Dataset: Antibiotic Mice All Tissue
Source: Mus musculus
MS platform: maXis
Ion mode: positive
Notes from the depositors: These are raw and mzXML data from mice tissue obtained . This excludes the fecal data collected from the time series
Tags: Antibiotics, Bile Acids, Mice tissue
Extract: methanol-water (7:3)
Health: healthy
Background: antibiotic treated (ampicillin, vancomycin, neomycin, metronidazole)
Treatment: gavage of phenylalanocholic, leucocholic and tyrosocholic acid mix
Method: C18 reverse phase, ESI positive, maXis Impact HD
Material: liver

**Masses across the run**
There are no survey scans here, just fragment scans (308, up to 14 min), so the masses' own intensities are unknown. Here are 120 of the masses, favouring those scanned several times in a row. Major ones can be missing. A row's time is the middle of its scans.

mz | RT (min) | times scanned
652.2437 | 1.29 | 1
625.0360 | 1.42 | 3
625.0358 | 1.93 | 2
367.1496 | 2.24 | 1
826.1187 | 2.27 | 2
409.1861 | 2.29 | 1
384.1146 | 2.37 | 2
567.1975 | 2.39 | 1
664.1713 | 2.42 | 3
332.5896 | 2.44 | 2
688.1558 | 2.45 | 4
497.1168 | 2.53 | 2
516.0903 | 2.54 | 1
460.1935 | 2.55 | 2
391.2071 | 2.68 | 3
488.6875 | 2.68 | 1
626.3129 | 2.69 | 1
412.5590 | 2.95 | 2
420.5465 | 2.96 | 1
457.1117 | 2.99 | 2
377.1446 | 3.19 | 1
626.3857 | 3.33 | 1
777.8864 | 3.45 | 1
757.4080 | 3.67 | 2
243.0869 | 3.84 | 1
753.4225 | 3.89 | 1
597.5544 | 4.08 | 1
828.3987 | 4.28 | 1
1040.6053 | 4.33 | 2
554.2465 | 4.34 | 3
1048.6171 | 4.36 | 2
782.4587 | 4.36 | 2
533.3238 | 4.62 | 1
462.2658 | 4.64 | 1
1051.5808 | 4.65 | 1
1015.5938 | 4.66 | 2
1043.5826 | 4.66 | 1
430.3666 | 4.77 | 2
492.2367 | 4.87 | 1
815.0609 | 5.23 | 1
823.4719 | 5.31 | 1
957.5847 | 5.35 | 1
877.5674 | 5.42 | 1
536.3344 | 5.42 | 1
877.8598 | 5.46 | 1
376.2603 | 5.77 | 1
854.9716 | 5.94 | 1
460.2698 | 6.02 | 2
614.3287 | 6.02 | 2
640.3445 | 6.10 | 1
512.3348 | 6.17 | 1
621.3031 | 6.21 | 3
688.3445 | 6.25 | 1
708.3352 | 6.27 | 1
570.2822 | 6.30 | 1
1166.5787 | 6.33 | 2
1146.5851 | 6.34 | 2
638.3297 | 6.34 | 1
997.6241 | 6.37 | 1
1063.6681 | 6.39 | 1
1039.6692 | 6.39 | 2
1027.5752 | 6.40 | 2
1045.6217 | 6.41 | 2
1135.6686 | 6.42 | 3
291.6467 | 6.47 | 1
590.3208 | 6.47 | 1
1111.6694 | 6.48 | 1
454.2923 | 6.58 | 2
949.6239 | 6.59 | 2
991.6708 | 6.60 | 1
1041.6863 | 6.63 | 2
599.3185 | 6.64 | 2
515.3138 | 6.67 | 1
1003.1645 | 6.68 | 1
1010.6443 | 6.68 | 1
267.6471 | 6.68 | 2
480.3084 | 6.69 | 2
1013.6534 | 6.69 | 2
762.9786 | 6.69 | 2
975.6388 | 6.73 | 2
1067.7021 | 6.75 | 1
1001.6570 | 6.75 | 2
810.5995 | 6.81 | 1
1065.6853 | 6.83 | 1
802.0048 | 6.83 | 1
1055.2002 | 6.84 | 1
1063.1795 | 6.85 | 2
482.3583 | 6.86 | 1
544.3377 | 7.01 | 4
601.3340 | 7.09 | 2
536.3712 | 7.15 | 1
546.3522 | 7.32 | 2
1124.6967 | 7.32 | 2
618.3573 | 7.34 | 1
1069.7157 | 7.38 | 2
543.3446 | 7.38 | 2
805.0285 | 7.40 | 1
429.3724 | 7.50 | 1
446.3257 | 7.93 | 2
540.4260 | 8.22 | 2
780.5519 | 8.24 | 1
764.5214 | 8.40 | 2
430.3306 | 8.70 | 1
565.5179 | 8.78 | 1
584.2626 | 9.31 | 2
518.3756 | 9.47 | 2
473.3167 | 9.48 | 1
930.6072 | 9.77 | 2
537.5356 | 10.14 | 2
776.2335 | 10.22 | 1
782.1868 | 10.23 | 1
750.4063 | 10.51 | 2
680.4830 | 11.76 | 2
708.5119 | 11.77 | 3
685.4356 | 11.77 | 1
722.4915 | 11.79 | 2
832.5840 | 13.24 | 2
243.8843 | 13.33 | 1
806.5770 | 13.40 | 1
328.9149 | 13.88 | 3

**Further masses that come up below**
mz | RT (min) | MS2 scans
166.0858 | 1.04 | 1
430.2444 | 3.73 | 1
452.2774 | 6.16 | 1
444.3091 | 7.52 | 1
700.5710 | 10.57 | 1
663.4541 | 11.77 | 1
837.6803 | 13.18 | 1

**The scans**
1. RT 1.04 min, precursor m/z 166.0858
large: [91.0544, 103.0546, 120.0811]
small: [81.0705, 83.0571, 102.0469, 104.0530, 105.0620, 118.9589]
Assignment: Tentatively Phenylalanine, NC(Cc1ccccc1)C(=O)O (C9H11NO2, [M+H]+).
Possible structures for C9H11NO2 [M+H]+ (probability): 0.66 Phenylalanine, NC(Cc1ccccc1)C(=O)O; 0.34 not listed
Peaks: 81.0705 C6H9+ loss of C3H3NO2; 91.0544 C7H7+ loss of C2H5NO2; 103.0546 C8H7+ loss of CH5NO2; 120.0811 C8H10N+ loss of CH2O2

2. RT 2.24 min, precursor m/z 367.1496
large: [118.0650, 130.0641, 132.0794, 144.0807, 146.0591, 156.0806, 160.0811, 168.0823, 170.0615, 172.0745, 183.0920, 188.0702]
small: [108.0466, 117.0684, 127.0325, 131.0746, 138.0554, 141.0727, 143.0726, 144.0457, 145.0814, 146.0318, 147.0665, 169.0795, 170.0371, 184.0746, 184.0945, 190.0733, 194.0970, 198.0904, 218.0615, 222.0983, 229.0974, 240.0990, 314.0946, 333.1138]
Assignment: Likely 1-beta-D-Glucopyranosyl-L-tryptophan, NC(Cc1cn(C2OC(CO)C(O)C(O)C2O)c2ccccc12)C(=O)O or a close isomer (C17H22N2O7, [M+H]+). Likely class: Nucleoside and nucleotide analogues.
Possible structures for C17H22N2O7 [M+H]+ (probability): 0.33 1-beta-D-Glucopyranosyl-L-tryptophan, NC(Cc1cn(C2OC(CO)C(O)C(O)C2O)c2ccccc12)C(=O)O; 0.25 Tryptophan 2-C-mannoside, NC(Cc1c(C2OC(CO)C(O)C(O)C2O)[nH]c2ccccc12)C(=O)O; 0.05 NC(Cc1c[nH]c2ccccc12)C(=O)OC1C(O)OC(CO)C(O)C1O; 0.03 O=C(O)C(Cc1c[nH]c2ccccc12)NC1OC(CO)C(O)C(O)C1O; 0.34 not listed
Peaks: 118.0650 C8H8N+; 130.0641 C9H8N+; 132.0794 C9H10N+; 138.0554 C7H8NO2+; 144.0807 C10H10N+; 146.0591 C9H8NO+; 156.0806 C11H10N+; 172.0745 C11H10NO+ loss of C6H13NO6; 183.0920 C12H11N2+ loss of C5H12O7; 184.0746 C12H10NO+ loss of C5H13NO6; 188.0702 C11H10NO2+ loss of C6H13NO5; 198.0904 C13H12NO+ loss of C4H11NO6; 229.0974 C13H13N2O2+ loss of C4H10O5

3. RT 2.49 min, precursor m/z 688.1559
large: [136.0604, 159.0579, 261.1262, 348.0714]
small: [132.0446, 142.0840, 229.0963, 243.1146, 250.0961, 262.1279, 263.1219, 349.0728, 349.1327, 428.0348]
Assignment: Best structure, with high confidence: 3'-Dephosphocoenzyme A, CC(C)(COP(=O)(O)OP(=O)(O)OCC1OC(n2cnc3c(N)ncnc32)C(O)C1O)C(O)C(=O)NCCC(=O)NCCS (C21H35N7O13P2S, [M+H]+). Likely class: Purine nucleotides.
Possible structures for C21H35N7O13P2S [M+H]+ (probability): 0.97 3'-Dephosphocoenzyme A, CC(C)(COP(=O)(O)OP(=O)(O)OCC1OC(n2cnc3c(N)ncnc32)C(O)C1O)C(O)C(=O)NCCC(=O)NCCS; 0.03 not listed
Peaks: 159.0579 C6H11N2OS+

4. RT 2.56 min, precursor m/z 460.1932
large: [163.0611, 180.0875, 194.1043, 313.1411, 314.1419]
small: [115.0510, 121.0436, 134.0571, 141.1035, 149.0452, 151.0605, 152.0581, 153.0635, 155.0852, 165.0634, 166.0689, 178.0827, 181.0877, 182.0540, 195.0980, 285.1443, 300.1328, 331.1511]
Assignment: Best structure, with high confidence: 5-methyltetrahydrofolic acid, CN1c2c(nc(N)[nH]c2=O)NCC1CNc1ccc(C(=O)NC(CCC(=O)O)C(=O)O)cc1 (C20H25N7O6, [M+H]+). Likely class: Pteridines and derivatives.
Possible structures for C20H25N7O6 [M+H]+ (probability): 0.93 5-methyltetrahydrofolic acid, CN1c2c(nc(N)[nH]c2=O)NCC1CNc1ccc(C(=O)NC(CCC(=O)O)C(=O)O)cc1; 0.07 not listed
Peaks: 163.0611 C7H7N4O+; 180.0875 C7H10N5O+; 194.1043 C10H14N2O2+•; 331.1511 C15H19N6O3+ loss of C5H7NO3

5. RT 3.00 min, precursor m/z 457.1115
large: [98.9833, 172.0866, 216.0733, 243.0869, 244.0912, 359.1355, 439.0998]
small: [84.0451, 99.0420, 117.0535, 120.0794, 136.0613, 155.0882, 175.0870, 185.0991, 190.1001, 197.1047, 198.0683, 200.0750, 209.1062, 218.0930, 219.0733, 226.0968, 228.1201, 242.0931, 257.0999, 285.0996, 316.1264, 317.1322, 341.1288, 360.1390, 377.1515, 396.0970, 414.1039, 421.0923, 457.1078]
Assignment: Level 3: C17H21N4O9P | [M+H]+ | flavin mononucleotide or isomer | n1c2n(CC(O)C(O)C(O)COP(=O)(O)O)c3cc(C)c(C)cc3nc-2c(O)nc1=O. Belongs to Nucleosides, nucleotides, and analogues > Flavin nucleotides.
Peaks: 98.9833 H4O4P+; 117.0535 C5H9O3+; 172.0866 C10H10N3+; 209.1062 C14H13N2+; 216.0733 C4H15N3O5P+; 218.0930 C9H17NO3P+; 226.0968 C13H12N3O+; 285.0996 C12H18N2O4P+ loss of C5H4N2O5; 316.1264 C16H18N3O4+ loss of CH4NO5P; 359.1355 C17H19N4O5+ loss of H3PO4; 414.1039 C16H21N3O8P+ loss of HNCO; 439.0998 C17H20N4O8P+ loss of H2O; 457.1078 C17H22N4O9P+ precursor

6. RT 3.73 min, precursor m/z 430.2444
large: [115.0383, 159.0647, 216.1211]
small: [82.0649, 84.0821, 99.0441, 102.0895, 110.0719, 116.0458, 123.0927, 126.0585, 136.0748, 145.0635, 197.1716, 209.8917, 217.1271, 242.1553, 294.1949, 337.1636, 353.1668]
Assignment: [M+H]+ of C21H35NO8, probably COC(=O)CCC(=O)OCCN1C(C)(C)CC(OC(=O)CCC(=O)OC)CC1(C)C.
Possible structures for C21H35NO8 [M+H]+ (probability): 0.74 COC(=O)CCC(=O)OCCN1C(C)(C)CC(OC(=O)CCC(=O)OC)CC1(C)C; 0.26 not listed
Peaks: 82.0649 C5H8N+; 99.0441 C5H7O2+; 115.0383 C5H7O3+; 136.0748 C8H10NO+; 145.0635 C10H9O+; 159.0647 C7H11O4+; 216.1211 C10H18NO4+; 337.1636 C18H25O6+

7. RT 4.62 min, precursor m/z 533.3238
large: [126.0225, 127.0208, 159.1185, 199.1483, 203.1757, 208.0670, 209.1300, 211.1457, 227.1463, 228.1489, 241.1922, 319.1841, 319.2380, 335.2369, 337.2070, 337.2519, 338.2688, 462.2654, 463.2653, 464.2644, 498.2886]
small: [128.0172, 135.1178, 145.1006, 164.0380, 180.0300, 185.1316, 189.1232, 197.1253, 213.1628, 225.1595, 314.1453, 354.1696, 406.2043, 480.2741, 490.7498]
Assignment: Likely Taurocholic acid, CC(CCC(=O)NCCS(=O)(=O)O)C1CCC2C3C(O)CC4CC(O)CCC4(C)C3CC(O)C12C or a close isomer (C26H45NO7S, [M+NH4]+). Likely class: Steroids and steroid derivatives.
Possible structures for C26H45NO7S [M+NH4]+ (probability): 0.48 Taurocholic acid, CC(CCC(=O)NCCS(=O)(=O)O)C1CCC2C3C(O)CC4CC(O)CCC4(C)C3CC(O)C12C; 0.14 CC(CCC(=O)NCCS(=O)(=O)O)C1CCC2C3(O)CCC4CC(O)CCC4(C)C3CC(O)C12C; 0.04 CC(CCC(=O)NCCS(=O)(=O)O)C1CCC2C3C(O)CC4CC(O)CCC4(C)C3(O)CCC12C; 0.04 taurohyocholic acid, CC(CCC(=O)NCCS(=O)(=O)O)C1CCC2C3C(O)C(O)C4CC(O)CCC4(C)C3CCC12C; 0.30 not listed
Peaks: 127.0208 C6H7OS+; 145.1006 C11H13+; 185.1316 C14H17+; 189.1232 C8H17N2O3+; 199.1483 C15H19+; 203.1757 C10H23N2O2+; 209.1300 C8H21N2O2S+; 213.1628 C16H21+; 225.1595 C12H21N2O2+; 227.1463 C13H23OS+; 228.1489 C16H20O+•; 319.1841 C14H27N2O6+; 319.2380 C19H31N2O2+; 338.2688 C20H36NO3+ loss of C6H13NO4S; 462.2654 C26H40NO4S+; 464.2644 C22H42NO7S+ loss of C4H7N; 480.2741 C26H42NO5S+ loss of 2 H2O + NH3; 498.2886 C26H44NO6S+ loss of H2O + NH3

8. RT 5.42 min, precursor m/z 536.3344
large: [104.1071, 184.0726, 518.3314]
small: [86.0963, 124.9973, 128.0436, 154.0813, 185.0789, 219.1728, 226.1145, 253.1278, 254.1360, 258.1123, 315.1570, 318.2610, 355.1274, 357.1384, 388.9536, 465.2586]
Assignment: A weak lead: LPC 18:2;O, C26H50NO8P, [M+H]+.
Peaks: 104.1071 C5H14NO+; 184.0726 C5H15NO4P+; 258.1123 C15H16NO3+

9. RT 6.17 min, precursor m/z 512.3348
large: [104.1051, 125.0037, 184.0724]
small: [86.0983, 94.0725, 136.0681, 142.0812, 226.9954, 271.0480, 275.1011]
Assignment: A weak lead: LPC 16:0;O, C24H50NO8P, [M+H]+. This scan alone may not settle the call.
Peaks: 184.0724 C5H15NO4P+

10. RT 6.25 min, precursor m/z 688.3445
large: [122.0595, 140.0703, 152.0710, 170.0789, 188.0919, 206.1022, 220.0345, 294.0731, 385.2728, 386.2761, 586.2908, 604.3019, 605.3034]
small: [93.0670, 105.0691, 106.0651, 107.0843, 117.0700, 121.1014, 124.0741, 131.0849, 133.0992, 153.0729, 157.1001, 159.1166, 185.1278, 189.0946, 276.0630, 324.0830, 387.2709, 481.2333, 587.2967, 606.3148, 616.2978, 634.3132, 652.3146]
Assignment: [M+H]+ of C33H54NO12P; a weak lead is CCC=CCC=CCC=CCC=CCC=CCC=CCCC(=O)OC(CO)COP(=O)(O)OCCNCC1(O)OCC(O)C(O)C1O or something close to it.
Possible structures for C33H54NO12P [M+H]+ (probability): 0.37 CCC=CCC=CCC=CCC=CCC=CCC=CCCC(=O)OC(CO)COP(=O)(O)OCCNCC1(O)OCC(O)C(O)C1O; 0.33 CCC=CCC=CCC=CCC=CCC=CCC=CCCC(=O)OCC(O)COP(=O)(O)OCCNCC1(O)OCC(O)C(O)C1O; 0.30 not listed
Peaks: 106.0651 C7H8N+; 107.0843 C8H11+; 122.0595 C7H8NO+; 131.0849 C10H11+; 140.0703 C7H10NO2+; 152.0710 C8H10NO2+; 188.0919 C8H14NO4+; 206.1022 C8H16NO5+; 294.0731 C10H17NO7P+; 385.2728 C25H37O3+; 481.2333 C25H38O7P+; 586.2908 C32H45NO7P+; 604.3019 C32H47NO8P+; 634.3132 C33H49NO9P+ loss of 3 H2O

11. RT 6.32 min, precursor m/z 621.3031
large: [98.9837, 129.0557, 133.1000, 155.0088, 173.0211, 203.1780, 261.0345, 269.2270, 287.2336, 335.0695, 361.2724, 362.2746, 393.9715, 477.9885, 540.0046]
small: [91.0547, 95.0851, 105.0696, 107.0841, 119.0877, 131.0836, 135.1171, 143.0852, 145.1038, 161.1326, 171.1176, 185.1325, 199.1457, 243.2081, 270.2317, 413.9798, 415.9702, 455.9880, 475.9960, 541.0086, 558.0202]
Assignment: A weak lead: LPI 20:4, C29H49O12P, [M+H]+.
Peaks: 91.0547 C7H7+; 95.0851 C7H11+; 98.9837 H4O4P+; 105.0696 C8H9+; 133.1000 C10H13+; 135.1171 C10H15+; 143.0852 C11H11+; 161.1326 C12H17+; 173.0211 C3H10O6P+; 185.1325 C14H17+; 203.1780 C15H23+; 261.0345 C6H14O9P+; 269.2270 C20H29+; 361.2724 C23H37O3+

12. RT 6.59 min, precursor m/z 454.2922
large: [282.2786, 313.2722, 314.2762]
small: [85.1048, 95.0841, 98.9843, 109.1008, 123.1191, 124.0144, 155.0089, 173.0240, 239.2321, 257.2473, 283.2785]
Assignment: Lipid: LPE 16:0 (C21H44NO7P, [M+H]+).
Peaks: 98.9843 H4O4P+; 109.1008 C8H13+; 155.0089 C3H8O5P+; 282.2786 C18H36NO+ loss of C3H9O6P; 313.2722 C19H37O3+ loss of C2H8NO4P

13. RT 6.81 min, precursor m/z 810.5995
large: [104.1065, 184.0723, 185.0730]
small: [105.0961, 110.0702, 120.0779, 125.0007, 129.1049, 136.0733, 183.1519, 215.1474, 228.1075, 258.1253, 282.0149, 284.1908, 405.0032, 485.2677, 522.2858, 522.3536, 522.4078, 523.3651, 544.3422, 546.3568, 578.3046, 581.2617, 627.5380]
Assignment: Level 3: PC 38:4 | C46H84NO8P | [M+H]+. Only the total of carbons and double bonds is known.
Peaks: 104.1065 C5H14NO+; 184.0723 C5H15NO4P+; 522.3536 C26H53NO7P+

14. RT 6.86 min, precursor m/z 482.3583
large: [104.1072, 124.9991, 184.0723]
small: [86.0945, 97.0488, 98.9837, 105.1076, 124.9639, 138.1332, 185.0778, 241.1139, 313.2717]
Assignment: Tentative: LPC O-16:0 (C24H52NO6P, [M+H]+). (ether lysophosphatidylcholine).
Peaks: 98.9837 H4O4P+; 104.1072 C5H14NO+; 124.9991 C2H6O4P+; 184.0723 C5H15NO4P+

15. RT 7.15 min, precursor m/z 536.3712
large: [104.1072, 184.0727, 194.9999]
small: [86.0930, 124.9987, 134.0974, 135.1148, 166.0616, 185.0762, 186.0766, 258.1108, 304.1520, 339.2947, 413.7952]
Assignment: lysophosphatidylcholine; LPC 19:1; C27H54NO7P; [M+H]+.
Peaks: 104.1072 C5H14NO+; 184.0727 C5H15NO4P+

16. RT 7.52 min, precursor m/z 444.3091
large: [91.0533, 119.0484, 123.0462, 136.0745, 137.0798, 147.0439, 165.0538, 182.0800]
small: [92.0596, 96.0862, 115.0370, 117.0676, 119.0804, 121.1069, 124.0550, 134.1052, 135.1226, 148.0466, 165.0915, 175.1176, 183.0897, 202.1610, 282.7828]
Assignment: C27H41NO4, seen as [M+H]+: FA 18:2 amide of tyrosine. Double-bond position and branching are not determined. Compound class: N-acyl amide.
Peaks: 91.0533 C7H7+; 119.0484 C8H7O+; 136.0745 C8H10NO+; 147.0439 C9H7O2+; 165.0538 C9H9O3+; 182.0800 C9H12NO3+

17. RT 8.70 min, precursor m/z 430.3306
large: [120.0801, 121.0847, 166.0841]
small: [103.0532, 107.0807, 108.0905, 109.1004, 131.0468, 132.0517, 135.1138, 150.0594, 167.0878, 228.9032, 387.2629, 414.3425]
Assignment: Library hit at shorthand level: FA 18:1 amide of phenylalanine | C27H43NO3 | [M+H]+. Compound class: N-acyl amide.
Peaks: 103.0532 C8H7+; 109.1004 C8H13+; 120.0801 C8H10N+

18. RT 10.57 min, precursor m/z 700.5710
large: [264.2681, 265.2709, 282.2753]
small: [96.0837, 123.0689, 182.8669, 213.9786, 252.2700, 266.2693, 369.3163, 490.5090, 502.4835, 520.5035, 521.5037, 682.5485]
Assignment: [M+H]+ of HexCer 18:1;O2/16:0, C40H77NO8 (rule-based lipid annotation). Double-bond positions are not determined.
Peaks: 264.2681 C18H34N+

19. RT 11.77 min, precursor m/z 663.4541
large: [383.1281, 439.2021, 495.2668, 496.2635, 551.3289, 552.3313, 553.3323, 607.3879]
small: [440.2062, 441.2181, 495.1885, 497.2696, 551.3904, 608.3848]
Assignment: Formula C42H63O4P, ion [M+H]+. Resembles Tris(2,4-di-tert-butylphenyl)phosphate (CC(C)(C)c1ccc(OP(=O)(Oc2ccc(C(C)(C)C)cc2C(C)(C)C)Oc2ccc(C(C)(C)C)cc2C(C)(C)C)c(C(C)(C)C)c1) but not peak for peak; possibly an isomer. Compound class: Organic phosphoric acids and derivatives.
Peaks: 439.2021 C26H32O4P+; 495.2668 C30H40O4P+ loss of C12H24; 551.3289 C34H48O4P+ loss of C8H16; 607.3879 C38H56O4P+ loss of C4H8

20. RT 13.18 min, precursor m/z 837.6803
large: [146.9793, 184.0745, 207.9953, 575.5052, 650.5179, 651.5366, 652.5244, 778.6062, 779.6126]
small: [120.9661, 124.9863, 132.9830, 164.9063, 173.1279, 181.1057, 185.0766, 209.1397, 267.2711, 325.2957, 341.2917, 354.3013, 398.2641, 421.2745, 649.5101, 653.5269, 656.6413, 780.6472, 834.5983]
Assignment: A weak lead: SM 44:4;O2, C49H93N2O6P, [M+H]+.
Peaks: 173.1279 C8H17N2O2+; 398.2641 C18H41NO6P+; 651.5366 C39H74NO4P+•; 652.5244 C38H73N2O4P+•; 653.5269 C39H74O5P+ loss of C10H20N2O; 778.6062 C46H85NO6P+ loss of C3H9N; 779.6126 C46H86NO6P+•

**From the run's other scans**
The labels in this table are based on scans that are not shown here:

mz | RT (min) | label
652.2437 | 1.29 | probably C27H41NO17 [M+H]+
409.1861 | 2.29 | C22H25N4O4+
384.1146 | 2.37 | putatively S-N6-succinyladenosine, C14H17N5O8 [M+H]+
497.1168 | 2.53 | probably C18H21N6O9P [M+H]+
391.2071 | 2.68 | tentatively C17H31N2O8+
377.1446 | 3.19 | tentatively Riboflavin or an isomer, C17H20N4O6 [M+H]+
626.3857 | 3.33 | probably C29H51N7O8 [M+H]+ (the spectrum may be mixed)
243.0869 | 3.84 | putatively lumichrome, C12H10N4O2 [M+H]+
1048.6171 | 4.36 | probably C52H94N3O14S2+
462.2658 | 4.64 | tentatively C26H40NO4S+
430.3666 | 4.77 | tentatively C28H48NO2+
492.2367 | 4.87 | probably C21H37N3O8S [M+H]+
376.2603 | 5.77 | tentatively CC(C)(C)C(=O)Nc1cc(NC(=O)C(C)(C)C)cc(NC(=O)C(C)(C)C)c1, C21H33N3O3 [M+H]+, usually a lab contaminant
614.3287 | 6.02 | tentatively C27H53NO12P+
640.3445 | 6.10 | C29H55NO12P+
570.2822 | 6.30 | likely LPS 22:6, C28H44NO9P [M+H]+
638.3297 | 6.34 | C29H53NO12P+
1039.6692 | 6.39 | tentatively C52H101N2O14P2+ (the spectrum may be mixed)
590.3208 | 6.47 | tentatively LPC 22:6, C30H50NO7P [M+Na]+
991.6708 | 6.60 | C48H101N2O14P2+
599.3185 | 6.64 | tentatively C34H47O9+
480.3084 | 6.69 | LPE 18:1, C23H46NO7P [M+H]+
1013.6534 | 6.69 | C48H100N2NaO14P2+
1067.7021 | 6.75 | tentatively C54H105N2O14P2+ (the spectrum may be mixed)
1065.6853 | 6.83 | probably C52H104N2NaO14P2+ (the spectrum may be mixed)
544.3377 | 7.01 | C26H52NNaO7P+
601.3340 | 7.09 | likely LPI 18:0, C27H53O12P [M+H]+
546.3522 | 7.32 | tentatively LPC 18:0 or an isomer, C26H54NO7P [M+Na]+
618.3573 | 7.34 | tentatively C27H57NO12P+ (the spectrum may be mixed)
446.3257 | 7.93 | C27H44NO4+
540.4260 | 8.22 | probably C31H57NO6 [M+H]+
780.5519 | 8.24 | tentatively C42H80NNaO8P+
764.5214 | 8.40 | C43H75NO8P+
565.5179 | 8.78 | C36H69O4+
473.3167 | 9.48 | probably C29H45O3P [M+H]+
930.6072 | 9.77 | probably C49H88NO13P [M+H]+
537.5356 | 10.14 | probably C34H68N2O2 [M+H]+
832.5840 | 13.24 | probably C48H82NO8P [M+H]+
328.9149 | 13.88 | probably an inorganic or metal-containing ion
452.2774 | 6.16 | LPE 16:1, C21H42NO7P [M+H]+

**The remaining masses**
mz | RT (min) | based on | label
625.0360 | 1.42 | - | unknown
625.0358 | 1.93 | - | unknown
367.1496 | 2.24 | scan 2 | likely 1-beta-D-Glucopyranosyl-L-tryptophan or an isomer, C17H22N2O7 [M+H]+
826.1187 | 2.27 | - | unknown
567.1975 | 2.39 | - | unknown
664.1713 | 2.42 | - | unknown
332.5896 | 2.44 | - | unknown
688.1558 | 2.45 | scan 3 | 3'-Dephosphocoenzyme A, C21H35N7O13P2S [M+H]+
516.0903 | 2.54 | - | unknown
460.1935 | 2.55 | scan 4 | 5-methyltetrahydrofolic acid, C20H25N7O6 [M+H]+
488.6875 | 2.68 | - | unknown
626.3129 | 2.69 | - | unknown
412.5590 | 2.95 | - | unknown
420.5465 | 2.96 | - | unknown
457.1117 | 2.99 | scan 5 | tentatively flavin mononucleotide or an isomer, C17H21N4O9P [M+H]+
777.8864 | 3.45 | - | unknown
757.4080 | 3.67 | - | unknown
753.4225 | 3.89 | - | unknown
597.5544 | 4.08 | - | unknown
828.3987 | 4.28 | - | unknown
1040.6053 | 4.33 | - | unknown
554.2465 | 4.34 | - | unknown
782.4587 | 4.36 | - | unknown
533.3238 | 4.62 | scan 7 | likely Taurocholic acid or an isomer, C26H45NO7S [M+NH4]+
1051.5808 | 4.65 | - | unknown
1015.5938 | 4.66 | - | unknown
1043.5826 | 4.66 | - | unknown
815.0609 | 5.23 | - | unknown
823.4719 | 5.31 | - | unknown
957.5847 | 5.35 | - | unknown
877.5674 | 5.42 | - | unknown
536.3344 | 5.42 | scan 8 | tentatively LPC 18:2;O, C26H50NO8P [M+H]+
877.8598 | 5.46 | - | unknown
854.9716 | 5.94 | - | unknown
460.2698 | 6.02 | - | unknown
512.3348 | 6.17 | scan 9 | tentatively LPC 16:0;O, C24H50NO8P [M+H]+
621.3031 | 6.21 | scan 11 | tentatively LPI 20:4, C29H49O12P [M+H]+
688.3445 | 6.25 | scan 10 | tentatively CCC=CCC=CCC=CCC=CCC=CCC=CCCC(=O)OC(CO)COP(=O)(O)OCCNCC1(O)OCC(O)C(O)C1O or an isomer, C33H54NO12P [M+H]+
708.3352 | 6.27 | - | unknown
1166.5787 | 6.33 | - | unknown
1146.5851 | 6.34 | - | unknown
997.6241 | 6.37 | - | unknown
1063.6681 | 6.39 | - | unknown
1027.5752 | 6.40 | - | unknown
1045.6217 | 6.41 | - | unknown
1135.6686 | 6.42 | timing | probably [2M+H]+ of the molecule that gives 590.3208 (tentatively LPC 22:6)
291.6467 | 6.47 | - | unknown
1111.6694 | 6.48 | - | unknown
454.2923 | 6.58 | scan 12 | LPE 16:0, C21H44NO7P [M+H]+
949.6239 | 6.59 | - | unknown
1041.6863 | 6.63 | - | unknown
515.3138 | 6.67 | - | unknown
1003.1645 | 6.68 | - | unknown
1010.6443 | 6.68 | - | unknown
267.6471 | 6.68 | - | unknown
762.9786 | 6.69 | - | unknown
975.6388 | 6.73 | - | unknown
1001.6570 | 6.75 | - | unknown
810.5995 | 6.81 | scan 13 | PC 38:4, C46H84NO8P [M+H]+
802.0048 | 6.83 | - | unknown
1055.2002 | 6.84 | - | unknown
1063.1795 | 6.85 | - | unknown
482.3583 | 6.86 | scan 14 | tentatively LPC O-16:0 or an isomer, C24H52NO6P [M+H]+
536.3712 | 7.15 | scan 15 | LPC 19:1, C27H54NO7P [M+H]+
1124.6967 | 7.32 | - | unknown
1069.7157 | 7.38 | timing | probably [2M+Na]+ of the molecule that gives 546.3522 (tentatively LPC 18:0 or an isomer)
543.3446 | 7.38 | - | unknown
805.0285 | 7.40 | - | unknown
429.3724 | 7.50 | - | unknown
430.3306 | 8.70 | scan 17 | putatively FA 18:1 amide of phenylalanine, C27H43NO3 [M+H]+
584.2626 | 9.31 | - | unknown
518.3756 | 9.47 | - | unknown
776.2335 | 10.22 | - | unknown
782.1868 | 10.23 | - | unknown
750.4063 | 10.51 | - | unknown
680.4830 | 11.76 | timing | probably [M+NH4]+ of the molecule that gives 663.4541 (tentatively Tris(2,4-di-tert-butylphenyl)phosphate or an isomer), usually a lab contaminant
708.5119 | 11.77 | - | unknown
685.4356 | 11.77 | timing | probably [M+Na]+ of the molecule that gives 663.4541 (tentatively Tris(2,4-di-tert-butylphenyl)phosphate or an isomer), usually a lab contaminant
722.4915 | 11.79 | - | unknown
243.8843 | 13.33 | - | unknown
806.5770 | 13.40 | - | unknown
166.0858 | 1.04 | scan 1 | tentatively Phenylalanine, C9H11NO2 [M+H]+
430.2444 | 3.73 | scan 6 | likely COC(=O)CCC(=O)OCCN1C(C)(C)CC(OC(=O)CCC(=O)OC)CC1(C)C, C21H35NO8 [M+H]+, usually a lab contaminant
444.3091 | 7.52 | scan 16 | putatively FA 18:2 amide of tyrosine, C27H41NO4 [M+H]+
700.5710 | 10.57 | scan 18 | HexCer 18:1;O2/16:0, C40H77NO8 [M+H]+
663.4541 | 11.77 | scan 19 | tentatively Tris(2,4-di-tert-butylphenyl)phosphate or an isomer, C42H63O4P [M+H]+, usually a lab contaminant
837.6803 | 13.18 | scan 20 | tentatively SM 44:4;O2, C49H93N2O6P [M+H]+

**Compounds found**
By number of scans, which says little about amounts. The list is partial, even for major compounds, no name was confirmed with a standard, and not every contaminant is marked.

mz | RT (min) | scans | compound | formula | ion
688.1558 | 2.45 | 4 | 3'-Dephosphocoenzyme A | C21H35N7O13P2S | [M+H]+
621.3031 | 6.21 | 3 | tentatively LPI 20:4 | C29H49O12P | [M+H]+
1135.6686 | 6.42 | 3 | tentatively LPC 22:6 | C30H50NO7P | probably [2M+H]+
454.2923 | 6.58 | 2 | LPE 16:0 | C21H44NO7P | [M+H]+
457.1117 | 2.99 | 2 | tentatively flavin mononucleotide or an isomer | C17H21N4O9P | [M+H]+
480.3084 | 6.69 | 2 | LPE 18:1 | C23H46NO7P | [M+H]+
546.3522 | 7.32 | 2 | tentatively LPC 18:0 or an isomer | C26H54NO7P | [M+Na]+
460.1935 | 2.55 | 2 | 5-methyltetrahydrofolic acid | C20H25N7O6 | [M+H]+
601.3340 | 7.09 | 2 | likely LPI 18:0 | C27H53O12P | [M+H]+
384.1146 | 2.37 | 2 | putatively S-N6-succinyladenosine | C14H17N5O8 | [M+H]+
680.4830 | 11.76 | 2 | tentatively Tris(2,4-di-tert-butylphenyl)phosphate or an isomer, usually a lab contaminant | C42H63O4P | probably [M+NH4]+
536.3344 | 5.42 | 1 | tentatively LPC 18:2;O | C26H50NO8P | [M+H]+
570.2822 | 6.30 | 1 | likely LPS 22:6 | C28H44NO9P | [M+H]+
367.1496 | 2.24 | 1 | likely 1-beta-D-Glucopyranosyl-L-tryptophan or an isomer | C17H22N2O7 | [M+H]+
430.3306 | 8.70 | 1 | putatively FA 18:1 amide of phenylalanine | C27H43NO3 | [M+H]+
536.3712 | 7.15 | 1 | LPC 19:1 | C27H54NO7P | [M+H]+
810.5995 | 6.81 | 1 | PC 38:4 | C46H84NO8P | [M+H]+
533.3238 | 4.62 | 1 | likely Taurocholic acid or an isomer | C26H45NO7S | [M+NH4]+
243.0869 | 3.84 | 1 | putatively lumichrome | C12H10N4O2 | [M+H]+
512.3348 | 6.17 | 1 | tentatively LPC 16:0;O | C24H50NO8P | [M+H]+
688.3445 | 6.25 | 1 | tentatively CCC=CCC=CCC=CCC=CCC=CCC=CCCC(=O)OC(CO)COP(=O)(O)OCCNCC1(O)OCC(O)C(O)C1O or an isomer | C33H54NO12P | [M+H]+
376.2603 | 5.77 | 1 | tentatively CC(C)(C)C(=O)Nc1cc(NC(=O)C(C)(C)C)cc(NC(=O)C(C)(C)C)c1, usually a lab contaminant | C21H33N3O3 | [M+H]+
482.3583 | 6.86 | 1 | tentatively LPC O-16:0 or an isomer | C24H52NO6P | [M+H]+
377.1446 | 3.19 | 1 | tentatively Riboflavin or an isomer | C17H20N4O6 | [M+H]+
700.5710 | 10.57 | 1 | HexCer 18:1;O2/16:0 | C40H77NO8 | [M+H]+
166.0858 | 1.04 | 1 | tentatively Phenylalanine | C9H11NO2 | [M+H]+
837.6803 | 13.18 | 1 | tentatively SM 44:4;O2 | C49H93N2O6P | [M+H]+
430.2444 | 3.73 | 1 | likely COC(=O)CCC(=O)OCCN1C(C)(C)CC(OC(=O)CCC(=O)OC)CC1(C)C, usually a lab contaminant | C21H35NO8 | [M+H]+
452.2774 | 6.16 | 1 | LPE 16:1 | C21H42NO7P | [M+H]+
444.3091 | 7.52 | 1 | putatively FA 18:2 amide of tyrosine | C27H41NO4 | [M+H]+